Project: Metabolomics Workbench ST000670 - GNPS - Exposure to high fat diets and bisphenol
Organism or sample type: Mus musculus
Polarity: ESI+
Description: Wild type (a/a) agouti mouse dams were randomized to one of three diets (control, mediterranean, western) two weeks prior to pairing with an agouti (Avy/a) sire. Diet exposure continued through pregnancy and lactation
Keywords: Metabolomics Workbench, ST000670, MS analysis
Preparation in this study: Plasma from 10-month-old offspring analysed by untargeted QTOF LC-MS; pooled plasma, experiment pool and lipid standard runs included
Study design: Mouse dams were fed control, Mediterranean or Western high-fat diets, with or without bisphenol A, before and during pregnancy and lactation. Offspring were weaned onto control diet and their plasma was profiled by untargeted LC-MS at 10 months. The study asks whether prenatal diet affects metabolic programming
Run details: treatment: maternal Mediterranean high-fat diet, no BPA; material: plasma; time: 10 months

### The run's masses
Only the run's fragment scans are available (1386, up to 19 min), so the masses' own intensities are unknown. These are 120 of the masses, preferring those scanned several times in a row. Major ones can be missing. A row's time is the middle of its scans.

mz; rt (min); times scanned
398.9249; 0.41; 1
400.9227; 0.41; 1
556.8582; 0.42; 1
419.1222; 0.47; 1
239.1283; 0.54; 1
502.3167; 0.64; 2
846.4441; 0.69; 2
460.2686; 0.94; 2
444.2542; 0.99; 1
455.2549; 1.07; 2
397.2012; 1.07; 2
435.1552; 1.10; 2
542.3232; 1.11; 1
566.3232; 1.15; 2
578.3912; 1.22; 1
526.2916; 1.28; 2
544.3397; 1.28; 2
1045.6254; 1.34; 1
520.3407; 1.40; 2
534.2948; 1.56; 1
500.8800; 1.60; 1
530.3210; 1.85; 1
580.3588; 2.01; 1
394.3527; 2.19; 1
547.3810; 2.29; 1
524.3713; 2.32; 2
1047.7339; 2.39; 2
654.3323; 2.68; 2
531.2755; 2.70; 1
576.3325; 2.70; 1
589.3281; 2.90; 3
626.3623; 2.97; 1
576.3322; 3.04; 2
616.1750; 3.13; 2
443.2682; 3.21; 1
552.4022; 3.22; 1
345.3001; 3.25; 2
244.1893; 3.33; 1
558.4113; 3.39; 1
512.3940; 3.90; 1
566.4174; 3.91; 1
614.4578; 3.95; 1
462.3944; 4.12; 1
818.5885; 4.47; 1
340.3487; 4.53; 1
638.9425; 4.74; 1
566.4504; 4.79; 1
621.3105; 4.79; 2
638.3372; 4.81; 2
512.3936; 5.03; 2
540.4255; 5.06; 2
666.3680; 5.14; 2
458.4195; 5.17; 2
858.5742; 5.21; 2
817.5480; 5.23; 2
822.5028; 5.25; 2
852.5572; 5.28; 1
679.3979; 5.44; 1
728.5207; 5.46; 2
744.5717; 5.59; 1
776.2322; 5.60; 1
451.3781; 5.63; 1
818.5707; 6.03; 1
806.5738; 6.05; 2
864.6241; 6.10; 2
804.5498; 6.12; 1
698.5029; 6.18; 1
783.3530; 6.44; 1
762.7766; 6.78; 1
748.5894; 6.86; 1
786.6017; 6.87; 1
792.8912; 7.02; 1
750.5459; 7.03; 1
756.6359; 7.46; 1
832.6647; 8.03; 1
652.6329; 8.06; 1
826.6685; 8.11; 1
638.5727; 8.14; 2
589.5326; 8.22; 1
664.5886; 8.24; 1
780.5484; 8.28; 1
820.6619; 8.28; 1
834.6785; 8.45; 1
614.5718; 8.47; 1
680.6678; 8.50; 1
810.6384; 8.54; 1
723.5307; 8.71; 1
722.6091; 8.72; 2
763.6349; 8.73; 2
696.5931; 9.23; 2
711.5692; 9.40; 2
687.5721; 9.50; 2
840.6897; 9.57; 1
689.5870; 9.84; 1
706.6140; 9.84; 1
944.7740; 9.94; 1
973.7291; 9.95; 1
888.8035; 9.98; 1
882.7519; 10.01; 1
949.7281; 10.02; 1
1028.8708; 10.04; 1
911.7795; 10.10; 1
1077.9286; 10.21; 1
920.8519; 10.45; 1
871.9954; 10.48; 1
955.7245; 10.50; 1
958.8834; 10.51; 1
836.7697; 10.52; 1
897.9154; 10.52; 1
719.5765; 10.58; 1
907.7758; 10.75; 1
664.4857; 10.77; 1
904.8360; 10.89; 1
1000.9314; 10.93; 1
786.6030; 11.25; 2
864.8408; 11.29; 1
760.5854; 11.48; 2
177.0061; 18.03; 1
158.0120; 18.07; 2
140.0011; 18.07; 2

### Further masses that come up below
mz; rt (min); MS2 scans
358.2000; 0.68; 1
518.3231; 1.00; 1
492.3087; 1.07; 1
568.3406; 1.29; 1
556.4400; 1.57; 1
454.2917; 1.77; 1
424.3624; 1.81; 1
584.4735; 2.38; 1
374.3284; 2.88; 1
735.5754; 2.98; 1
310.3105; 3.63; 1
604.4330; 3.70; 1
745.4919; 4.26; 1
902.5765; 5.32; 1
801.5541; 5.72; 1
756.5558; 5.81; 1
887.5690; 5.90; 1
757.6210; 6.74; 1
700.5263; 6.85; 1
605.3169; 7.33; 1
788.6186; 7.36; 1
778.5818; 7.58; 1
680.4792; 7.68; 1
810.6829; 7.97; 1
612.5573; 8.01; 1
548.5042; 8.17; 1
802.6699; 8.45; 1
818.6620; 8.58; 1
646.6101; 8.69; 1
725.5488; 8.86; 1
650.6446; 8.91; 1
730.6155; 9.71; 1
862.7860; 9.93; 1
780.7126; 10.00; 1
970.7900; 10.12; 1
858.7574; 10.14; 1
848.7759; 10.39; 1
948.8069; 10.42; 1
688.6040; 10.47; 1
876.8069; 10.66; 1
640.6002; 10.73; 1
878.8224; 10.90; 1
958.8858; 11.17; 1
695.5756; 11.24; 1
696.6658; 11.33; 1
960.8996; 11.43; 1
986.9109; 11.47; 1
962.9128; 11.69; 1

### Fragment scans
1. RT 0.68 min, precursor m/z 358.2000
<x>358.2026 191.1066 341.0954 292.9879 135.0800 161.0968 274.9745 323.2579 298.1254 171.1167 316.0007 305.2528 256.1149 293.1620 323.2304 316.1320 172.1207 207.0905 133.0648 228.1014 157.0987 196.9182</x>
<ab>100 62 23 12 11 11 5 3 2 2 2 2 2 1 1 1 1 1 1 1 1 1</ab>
Likely Bisphenol A diglycidyl ether, CC(C)(c1ccc(OCC2CO2)cc1)c1ccc(OCC2CO2)cc1 (C21H24O4, [M+NH4]+). Likely class: Benzene and substituted derivatives.
Candidates for C21H24O4 [M+NH4]+, with the chance of each: 0.85 Bisphenol A diglycidyl ether, CC(C)(c1ccc(OCC2CO2)cc1)c1ccc(OCC2CO2)cc1 | 0.15 none of these

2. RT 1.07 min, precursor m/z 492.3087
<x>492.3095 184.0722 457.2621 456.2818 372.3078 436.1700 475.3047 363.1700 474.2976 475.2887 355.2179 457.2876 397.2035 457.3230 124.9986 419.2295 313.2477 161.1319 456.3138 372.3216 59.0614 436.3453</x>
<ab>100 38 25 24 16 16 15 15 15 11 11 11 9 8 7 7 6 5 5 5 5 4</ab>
lysophosphatidylcholine; LPC 16:2; C24H46NO7P; [M+H]+. The chain is known only by its carbons and double bonds.

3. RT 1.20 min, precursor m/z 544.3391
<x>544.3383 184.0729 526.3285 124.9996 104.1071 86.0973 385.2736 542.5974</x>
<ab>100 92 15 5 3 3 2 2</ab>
LPC 20:4, C28H50NO7P, [M+H]+; lysophosphatidylcholine by its class-specific fragments. The chain is known only by its carbons and double bonds.

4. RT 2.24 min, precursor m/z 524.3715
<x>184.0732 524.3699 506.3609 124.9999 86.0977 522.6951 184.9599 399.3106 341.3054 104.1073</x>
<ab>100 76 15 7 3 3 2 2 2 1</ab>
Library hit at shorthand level: LPC 18:0 | C26H54NO7P | [M+H]+. Branching and the place of the chain on the backbone are not determined. (lysophosphatidylcholine)

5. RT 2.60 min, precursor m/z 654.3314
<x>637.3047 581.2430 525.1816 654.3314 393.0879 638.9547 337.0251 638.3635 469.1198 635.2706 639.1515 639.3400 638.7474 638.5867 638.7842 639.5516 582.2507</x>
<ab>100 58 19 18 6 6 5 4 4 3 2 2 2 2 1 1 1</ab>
Tentatively CC(C)(C)c1ccc(OP2(=O)OCC3(CO2)COP(=O)(Oc2ccc(C(C)(C)C)cc2C(C)(C)C)OC3)c(C(C)(C)C)c1 (C33H50O8P2, [M+NH4]+).
Candidates for C33H50O8P2 [M+NH4]+, with the chance of each: 0.63 CC(C)(C)c1ccc(OP2(=O)OCC3(CO2)COP(=O)(Oc2ccc(C(C)(C)C)cc2C(C)(C)C)OC3)c(C(C)(C)C)c1 | 0.37 none of these

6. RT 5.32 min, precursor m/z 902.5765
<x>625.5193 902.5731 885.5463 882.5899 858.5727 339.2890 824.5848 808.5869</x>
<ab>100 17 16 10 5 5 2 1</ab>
Fragments are those of a phosphatidylinositol. Mass fits PI 38:5, C47H81O13P, as [M+NH4]+. Only the total of carbons and double bonds is known.

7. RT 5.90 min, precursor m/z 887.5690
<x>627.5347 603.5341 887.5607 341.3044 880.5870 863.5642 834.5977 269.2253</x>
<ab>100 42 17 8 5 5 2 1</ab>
Peaks explained: 627.5347 C41H71O4+, 603.5341 C39H71O4+, 341.3044 C21H41O3+. Tentatively the lipid PI 38:4 (C47H83O13P, [M+H]+).

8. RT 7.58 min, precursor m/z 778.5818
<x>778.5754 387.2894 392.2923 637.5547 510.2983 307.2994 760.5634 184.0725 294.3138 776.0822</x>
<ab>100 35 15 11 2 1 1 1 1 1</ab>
Tentatively the lipid PE O-40:6 (C45H80NO7P, [M+H]+).

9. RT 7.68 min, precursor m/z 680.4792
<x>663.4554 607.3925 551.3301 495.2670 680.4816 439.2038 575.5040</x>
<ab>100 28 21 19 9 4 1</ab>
Likely Tris(2,4-di-tert-butylphenyl)phosphate, CC(C)(C)c1ccc(OP(=O)(Oc2ccc(C(C)(C)C)cc2C(C)(C)C)Oc2ccc(C(C)(C)C)cc2C(C)(C)C)c(C(C)(C)C)c1 (C42H63O4P, [M+NH4]+). Likely class: Organic phosphoric acids and derivatives.
Candidates for C42H63O4P [M+NH4]+, with the chance of each: 0.73 Tris(2,4-di-tert-butylphenyl)phosphate, CC(C)(C)c1ccc(OP(=O)(Oc2ccc(C(C)(C)C)cc2C(C)(C)C)Oc2ccc(C(C)(C)C)cc2C(C)(C)C)c(C(C)(C)C)c1 | 0.04 tris(3,5-ditert-butylphenyl) phosphate, CC(C)(C)c1cc(OP(=O)(Oc2cc(C(C)(C)C)cc(C(C)(C)C)c2)Oc2cc(C(C)(C)C)cc(C(C)(C)C)c2)cc(C(C)(C)C)c1 | 0.23 none of these

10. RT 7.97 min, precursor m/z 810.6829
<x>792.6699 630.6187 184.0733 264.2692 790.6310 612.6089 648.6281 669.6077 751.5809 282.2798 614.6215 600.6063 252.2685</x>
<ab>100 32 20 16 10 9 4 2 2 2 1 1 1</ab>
Tentatively the lipid HexCer 42:2;O2 (C48H91NO8, [M+H]+).

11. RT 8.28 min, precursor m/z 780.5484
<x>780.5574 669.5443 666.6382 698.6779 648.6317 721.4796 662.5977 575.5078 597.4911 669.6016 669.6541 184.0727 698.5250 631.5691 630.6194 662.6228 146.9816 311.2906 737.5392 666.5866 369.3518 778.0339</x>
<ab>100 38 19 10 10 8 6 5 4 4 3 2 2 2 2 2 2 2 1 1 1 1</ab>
Tentatively the lipid PC 34:2 (C42H80NO8P, [M+Na]+). This scan alone may not settle the call.

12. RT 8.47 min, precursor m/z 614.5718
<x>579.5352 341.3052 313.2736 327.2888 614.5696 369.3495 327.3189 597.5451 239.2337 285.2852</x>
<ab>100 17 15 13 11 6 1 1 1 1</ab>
Tentative: DG 34:0 (C37H72O5, [M+NH4]+). Only the total of carbons and double bonds is known. Belongs to diacylglycerol.

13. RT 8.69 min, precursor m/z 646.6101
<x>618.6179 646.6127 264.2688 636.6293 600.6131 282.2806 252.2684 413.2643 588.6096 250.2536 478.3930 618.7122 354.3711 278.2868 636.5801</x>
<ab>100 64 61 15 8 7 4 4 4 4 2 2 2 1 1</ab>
Probably Cer 40:0;O2, C40H81NO3, as [M+Na]+. Another ion of the same compound would help confirm this.

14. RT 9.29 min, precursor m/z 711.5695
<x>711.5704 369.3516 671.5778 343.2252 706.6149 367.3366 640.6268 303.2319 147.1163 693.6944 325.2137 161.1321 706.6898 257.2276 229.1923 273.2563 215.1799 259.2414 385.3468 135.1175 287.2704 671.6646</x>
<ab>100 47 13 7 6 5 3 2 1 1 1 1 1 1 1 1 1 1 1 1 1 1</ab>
Probably CE 20:4;O, C47H76O3, as [M+Na]+.

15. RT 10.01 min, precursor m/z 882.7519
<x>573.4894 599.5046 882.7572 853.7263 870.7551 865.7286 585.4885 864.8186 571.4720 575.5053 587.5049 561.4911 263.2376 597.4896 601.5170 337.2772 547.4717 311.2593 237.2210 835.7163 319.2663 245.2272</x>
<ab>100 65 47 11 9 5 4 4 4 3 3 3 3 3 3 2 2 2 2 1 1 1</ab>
Peaks explained: 853.7263 C55H97O6+, 599.5046 C39H67O4+, 573.4894 C37H65O4+. Level 3: TG 53:6 | C56H96O6 | [M+NH4]+. Sum composition; the individual chains are not resolved.

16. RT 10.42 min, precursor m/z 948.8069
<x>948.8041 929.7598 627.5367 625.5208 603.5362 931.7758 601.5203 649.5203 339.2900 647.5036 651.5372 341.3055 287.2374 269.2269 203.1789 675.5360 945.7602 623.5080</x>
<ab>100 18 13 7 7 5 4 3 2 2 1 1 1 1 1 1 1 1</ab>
Level 3: TG 58:8 | C61H102O6 | [M+NH4]+. Sum composition; the individual chains are not resolved.

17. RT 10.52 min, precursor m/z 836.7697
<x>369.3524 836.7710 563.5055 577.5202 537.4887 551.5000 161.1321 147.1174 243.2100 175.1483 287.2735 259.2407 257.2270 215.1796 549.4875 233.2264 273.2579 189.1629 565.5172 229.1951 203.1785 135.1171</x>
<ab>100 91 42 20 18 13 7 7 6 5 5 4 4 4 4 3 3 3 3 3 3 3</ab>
triacylglycerol; TG 49:1; C52H98O6; [M+NH4]+.

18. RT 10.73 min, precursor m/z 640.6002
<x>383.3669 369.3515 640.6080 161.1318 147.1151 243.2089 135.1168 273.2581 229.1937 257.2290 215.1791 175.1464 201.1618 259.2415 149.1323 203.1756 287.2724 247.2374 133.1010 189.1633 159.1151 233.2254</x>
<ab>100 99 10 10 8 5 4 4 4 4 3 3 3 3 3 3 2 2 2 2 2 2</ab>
[M+NH4]+ of CE 16:1, C43H74O2 (rule-based lipid annotation).

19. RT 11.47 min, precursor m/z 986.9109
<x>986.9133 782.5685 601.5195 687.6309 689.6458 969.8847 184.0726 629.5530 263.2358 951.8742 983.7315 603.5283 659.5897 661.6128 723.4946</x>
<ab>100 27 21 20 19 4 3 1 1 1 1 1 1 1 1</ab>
[M+NH4]+ of TG 60:3, C63H116O6 (rule-based lipid annotation).

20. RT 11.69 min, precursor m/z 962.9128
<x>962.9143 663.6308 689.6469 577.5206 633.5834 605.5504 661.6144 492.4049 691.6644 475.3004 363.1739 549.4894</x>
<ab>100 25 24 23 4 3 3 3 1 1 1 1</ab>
Peaks explained: 689.6469 C45H85O4+, 663.6308 C43H83O4+, 661.6144 C43H81O4+, 633.5834 C41H77O4+, 605.5504 C39H73O4+, 577.5206 C37H69O4+. triacylglycerol; TG 58:1; C61H116O6; [M+NH4]+. Sum composition; the individual chains are not resolved.

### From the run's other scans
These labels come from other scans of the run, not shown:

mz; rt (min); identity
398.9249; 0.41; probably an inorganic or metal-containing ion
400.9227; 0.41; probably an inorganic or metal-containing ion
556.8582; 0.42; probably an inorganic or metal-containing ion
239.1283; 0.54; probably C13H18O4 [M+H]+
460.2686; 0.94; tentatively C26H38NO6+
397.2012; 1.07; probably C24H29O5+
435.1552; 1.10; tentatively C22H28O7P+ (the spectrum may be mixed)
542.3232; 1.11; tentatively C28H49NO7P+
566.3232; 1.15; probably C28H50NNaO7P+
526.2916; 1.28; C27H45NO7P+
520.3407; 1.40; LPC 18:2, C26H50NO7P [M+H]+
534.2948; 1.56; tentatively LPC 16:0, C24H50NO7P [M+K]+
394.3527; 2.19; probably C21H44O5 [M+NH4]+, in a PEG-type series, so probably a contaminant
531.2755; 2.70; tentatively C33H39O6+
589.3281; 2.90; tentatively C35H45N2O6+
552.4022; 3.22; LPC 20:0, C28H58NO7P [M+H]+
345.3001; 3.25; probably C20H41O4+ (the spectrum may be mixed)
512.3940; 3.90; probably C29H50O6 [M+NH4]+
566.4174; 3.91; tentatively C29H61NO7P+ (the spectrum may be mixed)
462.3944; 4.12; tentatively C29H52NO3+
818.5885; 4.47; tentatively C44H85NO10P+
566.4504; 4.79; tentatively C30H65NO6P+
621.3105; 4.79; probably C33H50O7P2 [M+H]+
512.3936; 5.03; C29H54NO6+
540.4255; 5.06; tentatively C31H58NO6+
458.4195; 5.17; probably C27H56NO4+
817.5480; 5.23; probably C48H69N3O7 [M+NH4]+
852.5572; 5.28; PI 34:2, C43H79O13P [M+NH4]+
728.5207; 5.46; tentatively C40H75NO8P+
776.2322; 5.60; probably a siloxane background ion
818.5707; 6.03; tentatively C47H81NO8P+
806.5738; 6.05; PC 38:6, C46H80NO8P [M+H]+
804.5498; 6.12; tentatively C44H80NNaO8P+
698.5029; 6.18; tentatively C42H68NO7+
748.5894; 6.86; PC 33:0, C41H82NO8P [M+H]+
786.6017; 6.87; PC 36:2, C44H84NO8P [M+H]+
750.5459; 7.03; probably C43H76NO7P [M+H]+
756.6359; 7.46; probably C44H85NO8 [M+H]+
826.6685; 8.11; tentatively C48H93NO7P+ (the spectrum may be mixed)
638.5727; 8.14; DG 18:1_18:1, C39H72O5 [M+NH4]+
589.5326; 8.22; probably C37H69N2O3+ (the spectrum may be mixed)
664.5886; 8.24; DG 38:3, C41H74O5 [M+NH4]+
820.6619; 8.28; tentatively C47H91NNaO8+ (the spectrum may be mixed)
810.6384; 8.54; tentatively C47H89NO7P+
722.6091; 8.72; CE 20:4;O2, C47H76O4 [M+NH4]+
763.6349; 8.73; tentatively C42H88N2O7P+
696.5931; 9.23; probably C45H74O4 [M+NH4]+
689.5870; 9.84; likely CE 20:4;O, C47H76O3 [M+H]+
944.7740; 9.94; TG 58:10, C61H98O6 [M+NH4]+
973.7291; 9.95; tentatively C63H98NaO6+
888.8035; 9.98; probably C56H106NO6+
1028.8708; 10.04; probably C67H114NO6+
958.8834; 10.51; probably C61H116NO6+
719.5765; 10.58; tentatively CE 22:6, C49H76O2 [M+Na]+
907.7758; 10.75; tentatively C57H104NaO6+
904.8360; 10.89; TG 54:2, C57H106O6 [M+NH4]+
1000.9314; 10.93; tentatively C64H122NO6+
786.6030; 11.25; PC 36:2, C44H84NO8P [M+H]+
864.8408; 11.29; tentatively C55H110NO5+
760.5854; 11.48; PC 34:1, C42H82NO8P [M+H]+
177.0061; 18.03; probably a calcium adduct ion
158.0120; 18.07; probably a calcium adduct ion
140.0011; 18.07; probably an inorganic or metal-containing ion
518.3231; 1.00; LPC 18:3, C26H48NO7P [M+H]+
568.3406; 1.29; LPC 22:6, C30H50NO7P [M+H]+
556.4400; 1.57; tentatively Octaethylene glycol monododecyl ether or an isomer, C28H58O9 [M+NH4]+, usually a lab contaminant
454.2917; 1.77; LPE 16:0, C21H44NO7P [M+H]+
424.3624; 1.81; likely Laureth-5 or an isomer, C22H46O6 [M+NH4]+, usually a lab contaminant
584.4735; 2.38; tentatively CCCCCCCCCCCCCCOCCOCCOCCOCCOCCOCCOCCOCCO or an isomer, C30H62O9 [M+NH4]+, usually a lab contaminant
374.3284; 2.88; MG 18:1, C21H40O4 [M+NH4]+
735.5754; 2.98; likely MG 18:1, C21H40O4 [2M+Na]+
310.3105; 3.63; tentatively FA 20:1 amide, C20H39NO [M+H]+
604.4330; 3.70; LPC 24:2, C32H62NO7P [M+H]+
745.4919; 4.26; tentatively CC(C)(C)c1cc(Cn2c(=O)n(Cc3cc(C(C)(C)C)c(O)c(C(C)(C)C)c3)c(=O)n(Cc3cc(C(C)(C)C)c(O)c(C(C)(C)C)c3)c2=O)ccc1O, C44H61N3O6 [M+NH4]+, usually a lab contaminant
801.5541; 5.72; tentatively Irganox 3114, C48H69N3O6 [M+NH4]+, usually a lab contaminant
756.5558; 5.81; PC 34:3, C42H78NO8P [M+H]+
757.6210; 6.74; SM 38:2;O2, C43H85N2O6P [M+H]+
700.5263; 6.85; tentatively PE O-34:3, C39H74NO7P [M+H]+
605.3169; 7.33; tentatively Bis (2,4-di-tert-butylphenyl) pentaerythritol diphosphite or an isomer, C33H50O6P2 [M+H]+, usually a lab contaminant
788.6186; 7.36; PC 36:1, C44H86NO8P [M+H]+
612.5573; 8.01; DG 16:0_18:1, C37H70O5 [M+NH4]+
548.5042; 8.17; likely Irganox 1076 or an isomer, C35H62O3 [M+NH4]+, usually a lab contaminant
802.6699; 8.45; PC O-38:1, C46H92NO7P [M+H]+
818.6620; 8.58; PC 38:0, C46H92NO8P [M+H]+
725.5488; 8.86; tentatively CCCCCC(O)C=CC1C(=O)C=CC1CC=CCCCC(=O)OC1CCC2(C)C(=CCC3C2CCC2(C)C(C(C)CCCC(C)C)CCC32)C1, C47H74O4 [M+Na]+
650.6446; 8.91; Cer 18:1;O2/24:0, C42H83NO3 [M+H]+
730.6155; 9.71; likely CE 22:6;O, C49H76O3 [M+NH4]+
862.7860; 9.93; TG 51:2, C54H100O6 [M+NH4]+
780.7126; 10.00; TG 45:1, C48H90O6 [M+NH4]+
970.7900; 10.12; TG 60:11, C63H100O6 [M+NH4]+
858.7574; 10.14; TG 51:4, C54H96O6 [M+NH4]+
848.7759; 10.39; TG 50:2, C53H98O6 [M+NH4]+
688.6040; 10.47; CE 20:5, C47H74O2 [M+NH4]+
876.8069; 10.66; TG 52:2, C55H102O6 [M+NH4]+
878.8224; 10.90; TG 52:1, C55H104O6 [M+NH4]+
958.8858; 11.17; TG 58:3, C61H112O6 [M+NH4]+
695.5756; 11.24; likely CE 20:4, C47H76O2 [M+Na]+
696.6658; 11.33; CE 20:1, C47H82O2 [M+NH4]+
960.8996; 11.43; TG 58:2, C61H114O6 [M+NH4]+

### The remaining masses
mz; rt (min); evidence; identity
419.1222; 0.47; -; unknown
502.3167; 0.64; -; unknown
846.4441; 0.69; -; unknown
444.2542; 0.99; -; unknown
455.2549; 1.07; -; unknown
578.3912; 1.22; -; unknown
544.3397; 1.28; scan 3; LPC 20:4, C28H50NO7P [M+H]+
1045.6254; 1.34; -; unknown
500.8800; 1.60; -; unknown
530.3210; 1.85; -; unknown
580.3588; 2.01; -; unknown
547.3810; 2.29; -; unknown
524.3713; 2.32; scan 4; putatively LPC 18:0, C26H54NO7P [M+H]+
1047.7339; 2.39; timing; probably [2M+H]+ of the molecule that gives 524.3713 (putatively LPC 18:0)
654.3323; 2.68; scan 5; tentatively CC(C)(C)c1ccc(OP2(=O)OCC3(CO2)COP(=O)(Oc2ccc(C(C)(C)C)cc2C(C)(C)C)OC3)c(C(C)(C)C)c1, C33H50O8P2 [M+NH4]+, usually a lab contaminant
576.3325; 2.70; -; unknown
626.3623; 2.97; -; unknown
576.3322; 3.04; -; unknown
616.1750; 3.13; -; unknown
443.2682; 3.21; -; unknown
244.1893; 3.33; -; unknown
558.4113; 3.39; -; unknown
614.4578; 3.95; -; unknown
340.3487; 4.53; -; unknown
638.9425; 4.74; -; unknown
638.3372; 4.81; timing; probably [M+NH4]+ of the molecule that gives 621.3105 (C33H50O7P2)
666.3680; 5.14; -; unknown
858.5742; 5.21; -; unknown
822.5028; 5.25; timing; probably [M+Na]+ of the molecule that gives 817.5480 (C48H69N3O7)
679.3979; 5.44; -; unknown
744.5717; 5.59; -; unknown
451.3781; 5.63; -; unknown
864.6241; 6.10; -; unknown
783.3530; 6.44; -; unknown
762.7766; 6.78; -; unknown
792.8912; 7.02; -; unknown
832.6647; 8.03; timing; probably [M+Na]+ of the molecule that gives 810.6829 (tentatively HexCer 42:2;O2)
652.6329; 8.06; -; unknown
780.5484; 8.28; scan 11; tentatively PC 34:2, C42H80NO8P [M+Na]+
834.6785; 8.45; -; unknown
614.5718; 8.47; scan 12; tentatively DG 34:0 or an isomer, C37H72O5 [M+NH4]+
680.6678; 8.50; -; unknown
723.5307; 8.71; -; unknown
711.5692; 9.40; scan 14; likely CE 20:4;O, C47H76O3 [M+Na]+
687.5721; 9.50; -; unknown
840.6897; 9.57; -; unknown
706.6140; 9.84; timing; probably [M+NH4]+ of the molecule that gives 689.5870 (likely CE 20:4;O)
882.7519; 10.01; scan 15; TG 53:6, C56H96O6 [M+NH4]+
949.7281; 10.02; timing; probably [M+Na]+ of the molecule that gives 944.7740 (TG 58:10)
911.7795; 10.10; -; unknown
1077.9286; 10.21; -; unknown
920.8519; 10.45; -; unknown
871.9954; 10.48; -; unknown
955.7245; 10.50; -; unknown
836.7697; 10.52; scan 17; TG 49:1, C52H98O6 [M+NH4]+
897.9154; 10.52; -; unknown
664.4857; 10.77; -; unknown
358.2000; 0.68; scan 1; likely Bisphenol A diglycidyl ether, C21H24O4 [M+NH4]+, usually a lab contaminant
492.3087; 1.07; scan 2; LPC 16:2, C24H46NO7P [M+H]+
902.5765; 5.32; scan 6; PI 38:5, C47H81O13P [M+NH4]+
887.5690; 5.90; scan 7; tentatively PI 38:4, C47H83O13P [M+H]+
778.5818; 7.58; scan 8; tentatively PE O-40:6, C45H80NO7P [M+H]+
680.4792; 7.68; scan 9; likely Tris(2,4-di-tert-butylphenyl)phosphate, C42H63O4P [M+NH4]+, usually a lab contaminant
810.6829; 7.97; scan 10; tentatively HexCer 42:2;O2, C48H91NO8 [M+H]+
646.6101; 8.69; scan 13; likely Cer 40:0;O2, C40H81NO3 [M+Na]+
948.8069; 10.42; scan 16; TG 58:8, C61H102O6 [M+NH4]+
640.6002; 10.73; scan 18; CE 16:1, C43H74O2 [M+NH4]+
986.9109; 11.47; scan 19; TG 60:3, C63H116O6 [M+NH4]+
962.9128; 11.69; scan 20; TG 58:1, C61H116O6 [M+NH4]+

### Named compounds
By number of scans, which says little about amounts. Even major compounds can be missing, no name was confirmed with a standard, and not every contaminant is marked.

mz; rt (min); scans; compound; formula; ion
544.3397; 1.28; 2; LPC 20:4; C28H50NO7P; [M+H]+
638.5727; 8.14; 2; DG 18:1_18:1; C39H72O5; [M+NH4]+
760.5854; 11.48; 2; PC 34:1; C42H82NO8P; [M+H]+
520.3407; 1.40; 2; LPC 18:2; C26H50NO7P; [M+H]+
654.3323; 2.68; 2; tentatively CC(C)(C)c1ccc(OP2(=O)OCC3(CO2)COP(=O)(Oc2ccc(C(C)(C)C)cc2C(C)(C)C)OC3)c(C(C)(C)C)c1, usually a lab contaminant; C33H50O8P2; [M+NH4]+
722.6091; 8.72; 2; CE 20:4;O2; C47H76O4; [M+NH4]+
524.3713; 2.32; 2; putatively LPC 18:0; C26H54NO7P; [M+H]+
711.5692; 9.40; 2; likely CE 20:4;O; C47H76O3; [M+Na]+
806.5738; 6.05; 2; PC 38:6; C46H80NO8P; [M+H]+
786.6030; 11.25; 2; PC 36:2; C44H84NO8P; [M+H]+
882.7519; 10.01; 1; TG 53:6; C56H96O6; [M+NH4]+
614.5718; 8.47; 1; tentatively DG 34:0 or an isomer; C37H72O5; [M+NH4]+
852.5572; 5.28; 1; PI 34:2; C43H79O13P; [M+NH4]+
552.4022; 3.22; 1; LPC 20:0; C28H58NO7P; [M+H]+
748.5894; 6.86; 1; PC 33:0; C41H82NO8P; [M+H]+
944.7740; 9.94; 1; TG 58:10; C61H98O6; [M+NH4]+
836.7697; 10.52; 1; TG 49:1; C52H98O6; [M+NH4]+
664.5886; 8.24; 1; DG 38:3; C41H74O5; [M+NH4]+
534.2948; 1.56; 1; tentatively LPC 16:0; C24H50NO7P; [M+K]+
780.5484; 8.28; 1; tentatively PC 34:2; C42H80NO8P; [M+Na]+
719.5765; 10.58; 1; tentatively CE 22:6; C49H76O2; [M+Na]+
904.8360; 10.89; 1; TG 54:2; C57H106O6; [M+NH4]+
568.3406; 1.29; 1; LPC 22:6; C30H50NO7P; [M+H]+
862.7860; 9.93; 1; TG 51:2; C54H100O6; [M+NH4]+
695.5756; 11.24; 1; likely CE 20:4; C47H76O2; [M+Na]+
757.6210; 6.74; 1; SM 38:2;O2; C43H85N2O6P; [M+H]+
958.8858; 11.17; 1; TG 58:3; C61H112O6; [M+NH4]+
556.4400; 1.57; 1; tentatively Octaethylene glycol monododecyl ether or an isomer, usually a lab contaminant; C28H58O9; [M+NH4]+
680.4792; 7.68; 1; likely Tris(2,4-di-tert-butylphenyl)phosphate, usually a lab contaminant; C42H63O4P; [M+NH4]+
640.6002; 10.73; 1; CE 16:1; C43H74O2; [M+NH4]+
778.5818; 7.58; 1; tentatively PE O-40:6; C45H80NO7P; [M+H]+
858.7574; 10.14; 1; TG 51:4; C54H96O6; [M+NH4]+
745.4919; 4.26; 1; tentatively CC(C)(C)c1cc(Cn2c(=O)n(Cc3cc(C(C)(C)C)c(O)c(C(C)(C)C)c3)c(=O)n(Cc3cc(C(C)(C)C)c(O)c(C(C)(C)C)c3)c2=O)ccc1O, usually a lab contaminant; C44H61N3O6; [M+NH4]+
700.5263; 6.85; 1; tentatively PE O-34:3; C39H74NO7P; [M+H]+
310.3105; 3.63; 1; tentatively FA 20:1 amide; C20H39NO; [M+H]+
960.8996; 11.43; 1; TG 58:2; C61H114O6; [M+NH4]+
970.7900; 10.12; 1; TG 60:11; C63H100O6; [M+NH4]+
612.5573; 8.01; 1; DG 16:0_18:1; C37H70O5; [M+NH4]+
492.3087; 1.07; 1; LPC 16:2; C24H46NO7P; [M+H]+
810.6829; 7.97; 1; tentatively HexCer 42:2;O2; C48H91NO8; [M+H]+
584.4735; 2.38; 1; tentatively CCCCCCCCCCCCCCOCCOCCOCCOCCOCCOCCOCCOCCO or an isomer, usually a lab contaminant; C30H62O9; [M+NH4]+
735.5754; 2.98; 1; likely MG 18:1; C21H40O4; [2M+Na]+
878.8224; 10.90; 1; TG 52:1; C55H104O6; [M+NH4]+
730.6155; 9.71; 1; likely CE 22:6;O; C49H76O3; [M+NH4]+
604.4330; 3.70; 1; LPC 24:2; C32H62NO7P; [M+H]+
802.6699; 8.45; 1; PC O-38:1; C46H92NO7P; [M+H]+
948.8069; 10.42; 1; TG 58:8; C61H102O6; [M+NH4]+
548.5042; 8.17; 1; likely Irganox 1076 or an isomer, usually a lab contaminant; C35H62O3; [M+NH4]+
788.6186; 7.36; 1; PC 36:1; C44H86NO8P; [M+H]+
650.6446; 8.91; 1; Cer 18:1;O2/24:0; C42H83NO3; [M+H]+
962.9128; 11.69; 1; TG 58:1; C61H116O6; [M+NH4]+
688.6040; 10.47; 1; CE 20:5; C47H74O2; [M+NH4]+
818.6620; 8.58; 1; PC 38:0; C46H92NO8P; [M+H]+
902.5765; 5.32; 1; PI 38:5; C47H81O13P; [M+NH4]+
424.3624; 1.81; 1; likely Laureth-5 or an isomer, usually a lab contaminant; C22H46O6; [M+NH4]+
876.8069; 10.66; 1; TG 52:2; C55H102O6; [M+NH4]+
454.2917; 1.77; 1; LPE 16:0; C21H44NO7P; [M+H]+
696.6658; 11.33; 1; CE 20:1; C47H82O2; [M+NH4]+
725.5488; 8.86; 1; tentatively CCCCCC(O)C=CC1C(=O)C=CC1CC=CCCCC(=O)OC1CCC2(C)C(=CCC3C2CCC2(C)C(C(C)CCCC(C)C)CCC32)C1; C47H74O4; [M+Na]+
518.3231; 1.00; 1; LPC 18:3; C26H48NO7P; [M+H]+
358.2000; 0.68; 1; likely Bisphenol A diglycidyl ether, usually a lab contaminant; C21H24O4; [M+NH4]+
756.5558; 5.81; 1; PC 34:3; C42H78NO8P; [M+H]+
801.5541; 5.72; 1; tentatively Irganox 3114, usually a lab contaminant; C48H69N3O6; [M+NH4]+
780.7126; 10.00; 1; TG 45:1; C48H90O6; [M+NH4]+
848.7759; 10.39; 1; TG 50:2; C53H98O6; [M+NH4]+
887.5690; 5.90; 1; tentatively PI 38:4; C47H83O13P; [M+H]+
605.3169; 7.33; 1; tentatively Bis (2,4-di-tert-butylphenyl) pentaerythritol diphosphite or an isomer, usually a lab contaminant; C33H50O6P2; [M+H]+
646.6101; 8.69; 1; likely Cer 40:0;O2; C40H81NO3; [M+Na]+
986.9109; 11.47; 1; TG 60:3; C63H116O6; [M+NH4]+
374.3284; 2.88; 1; MG 18:1; C21H40O4; [M+NH4]+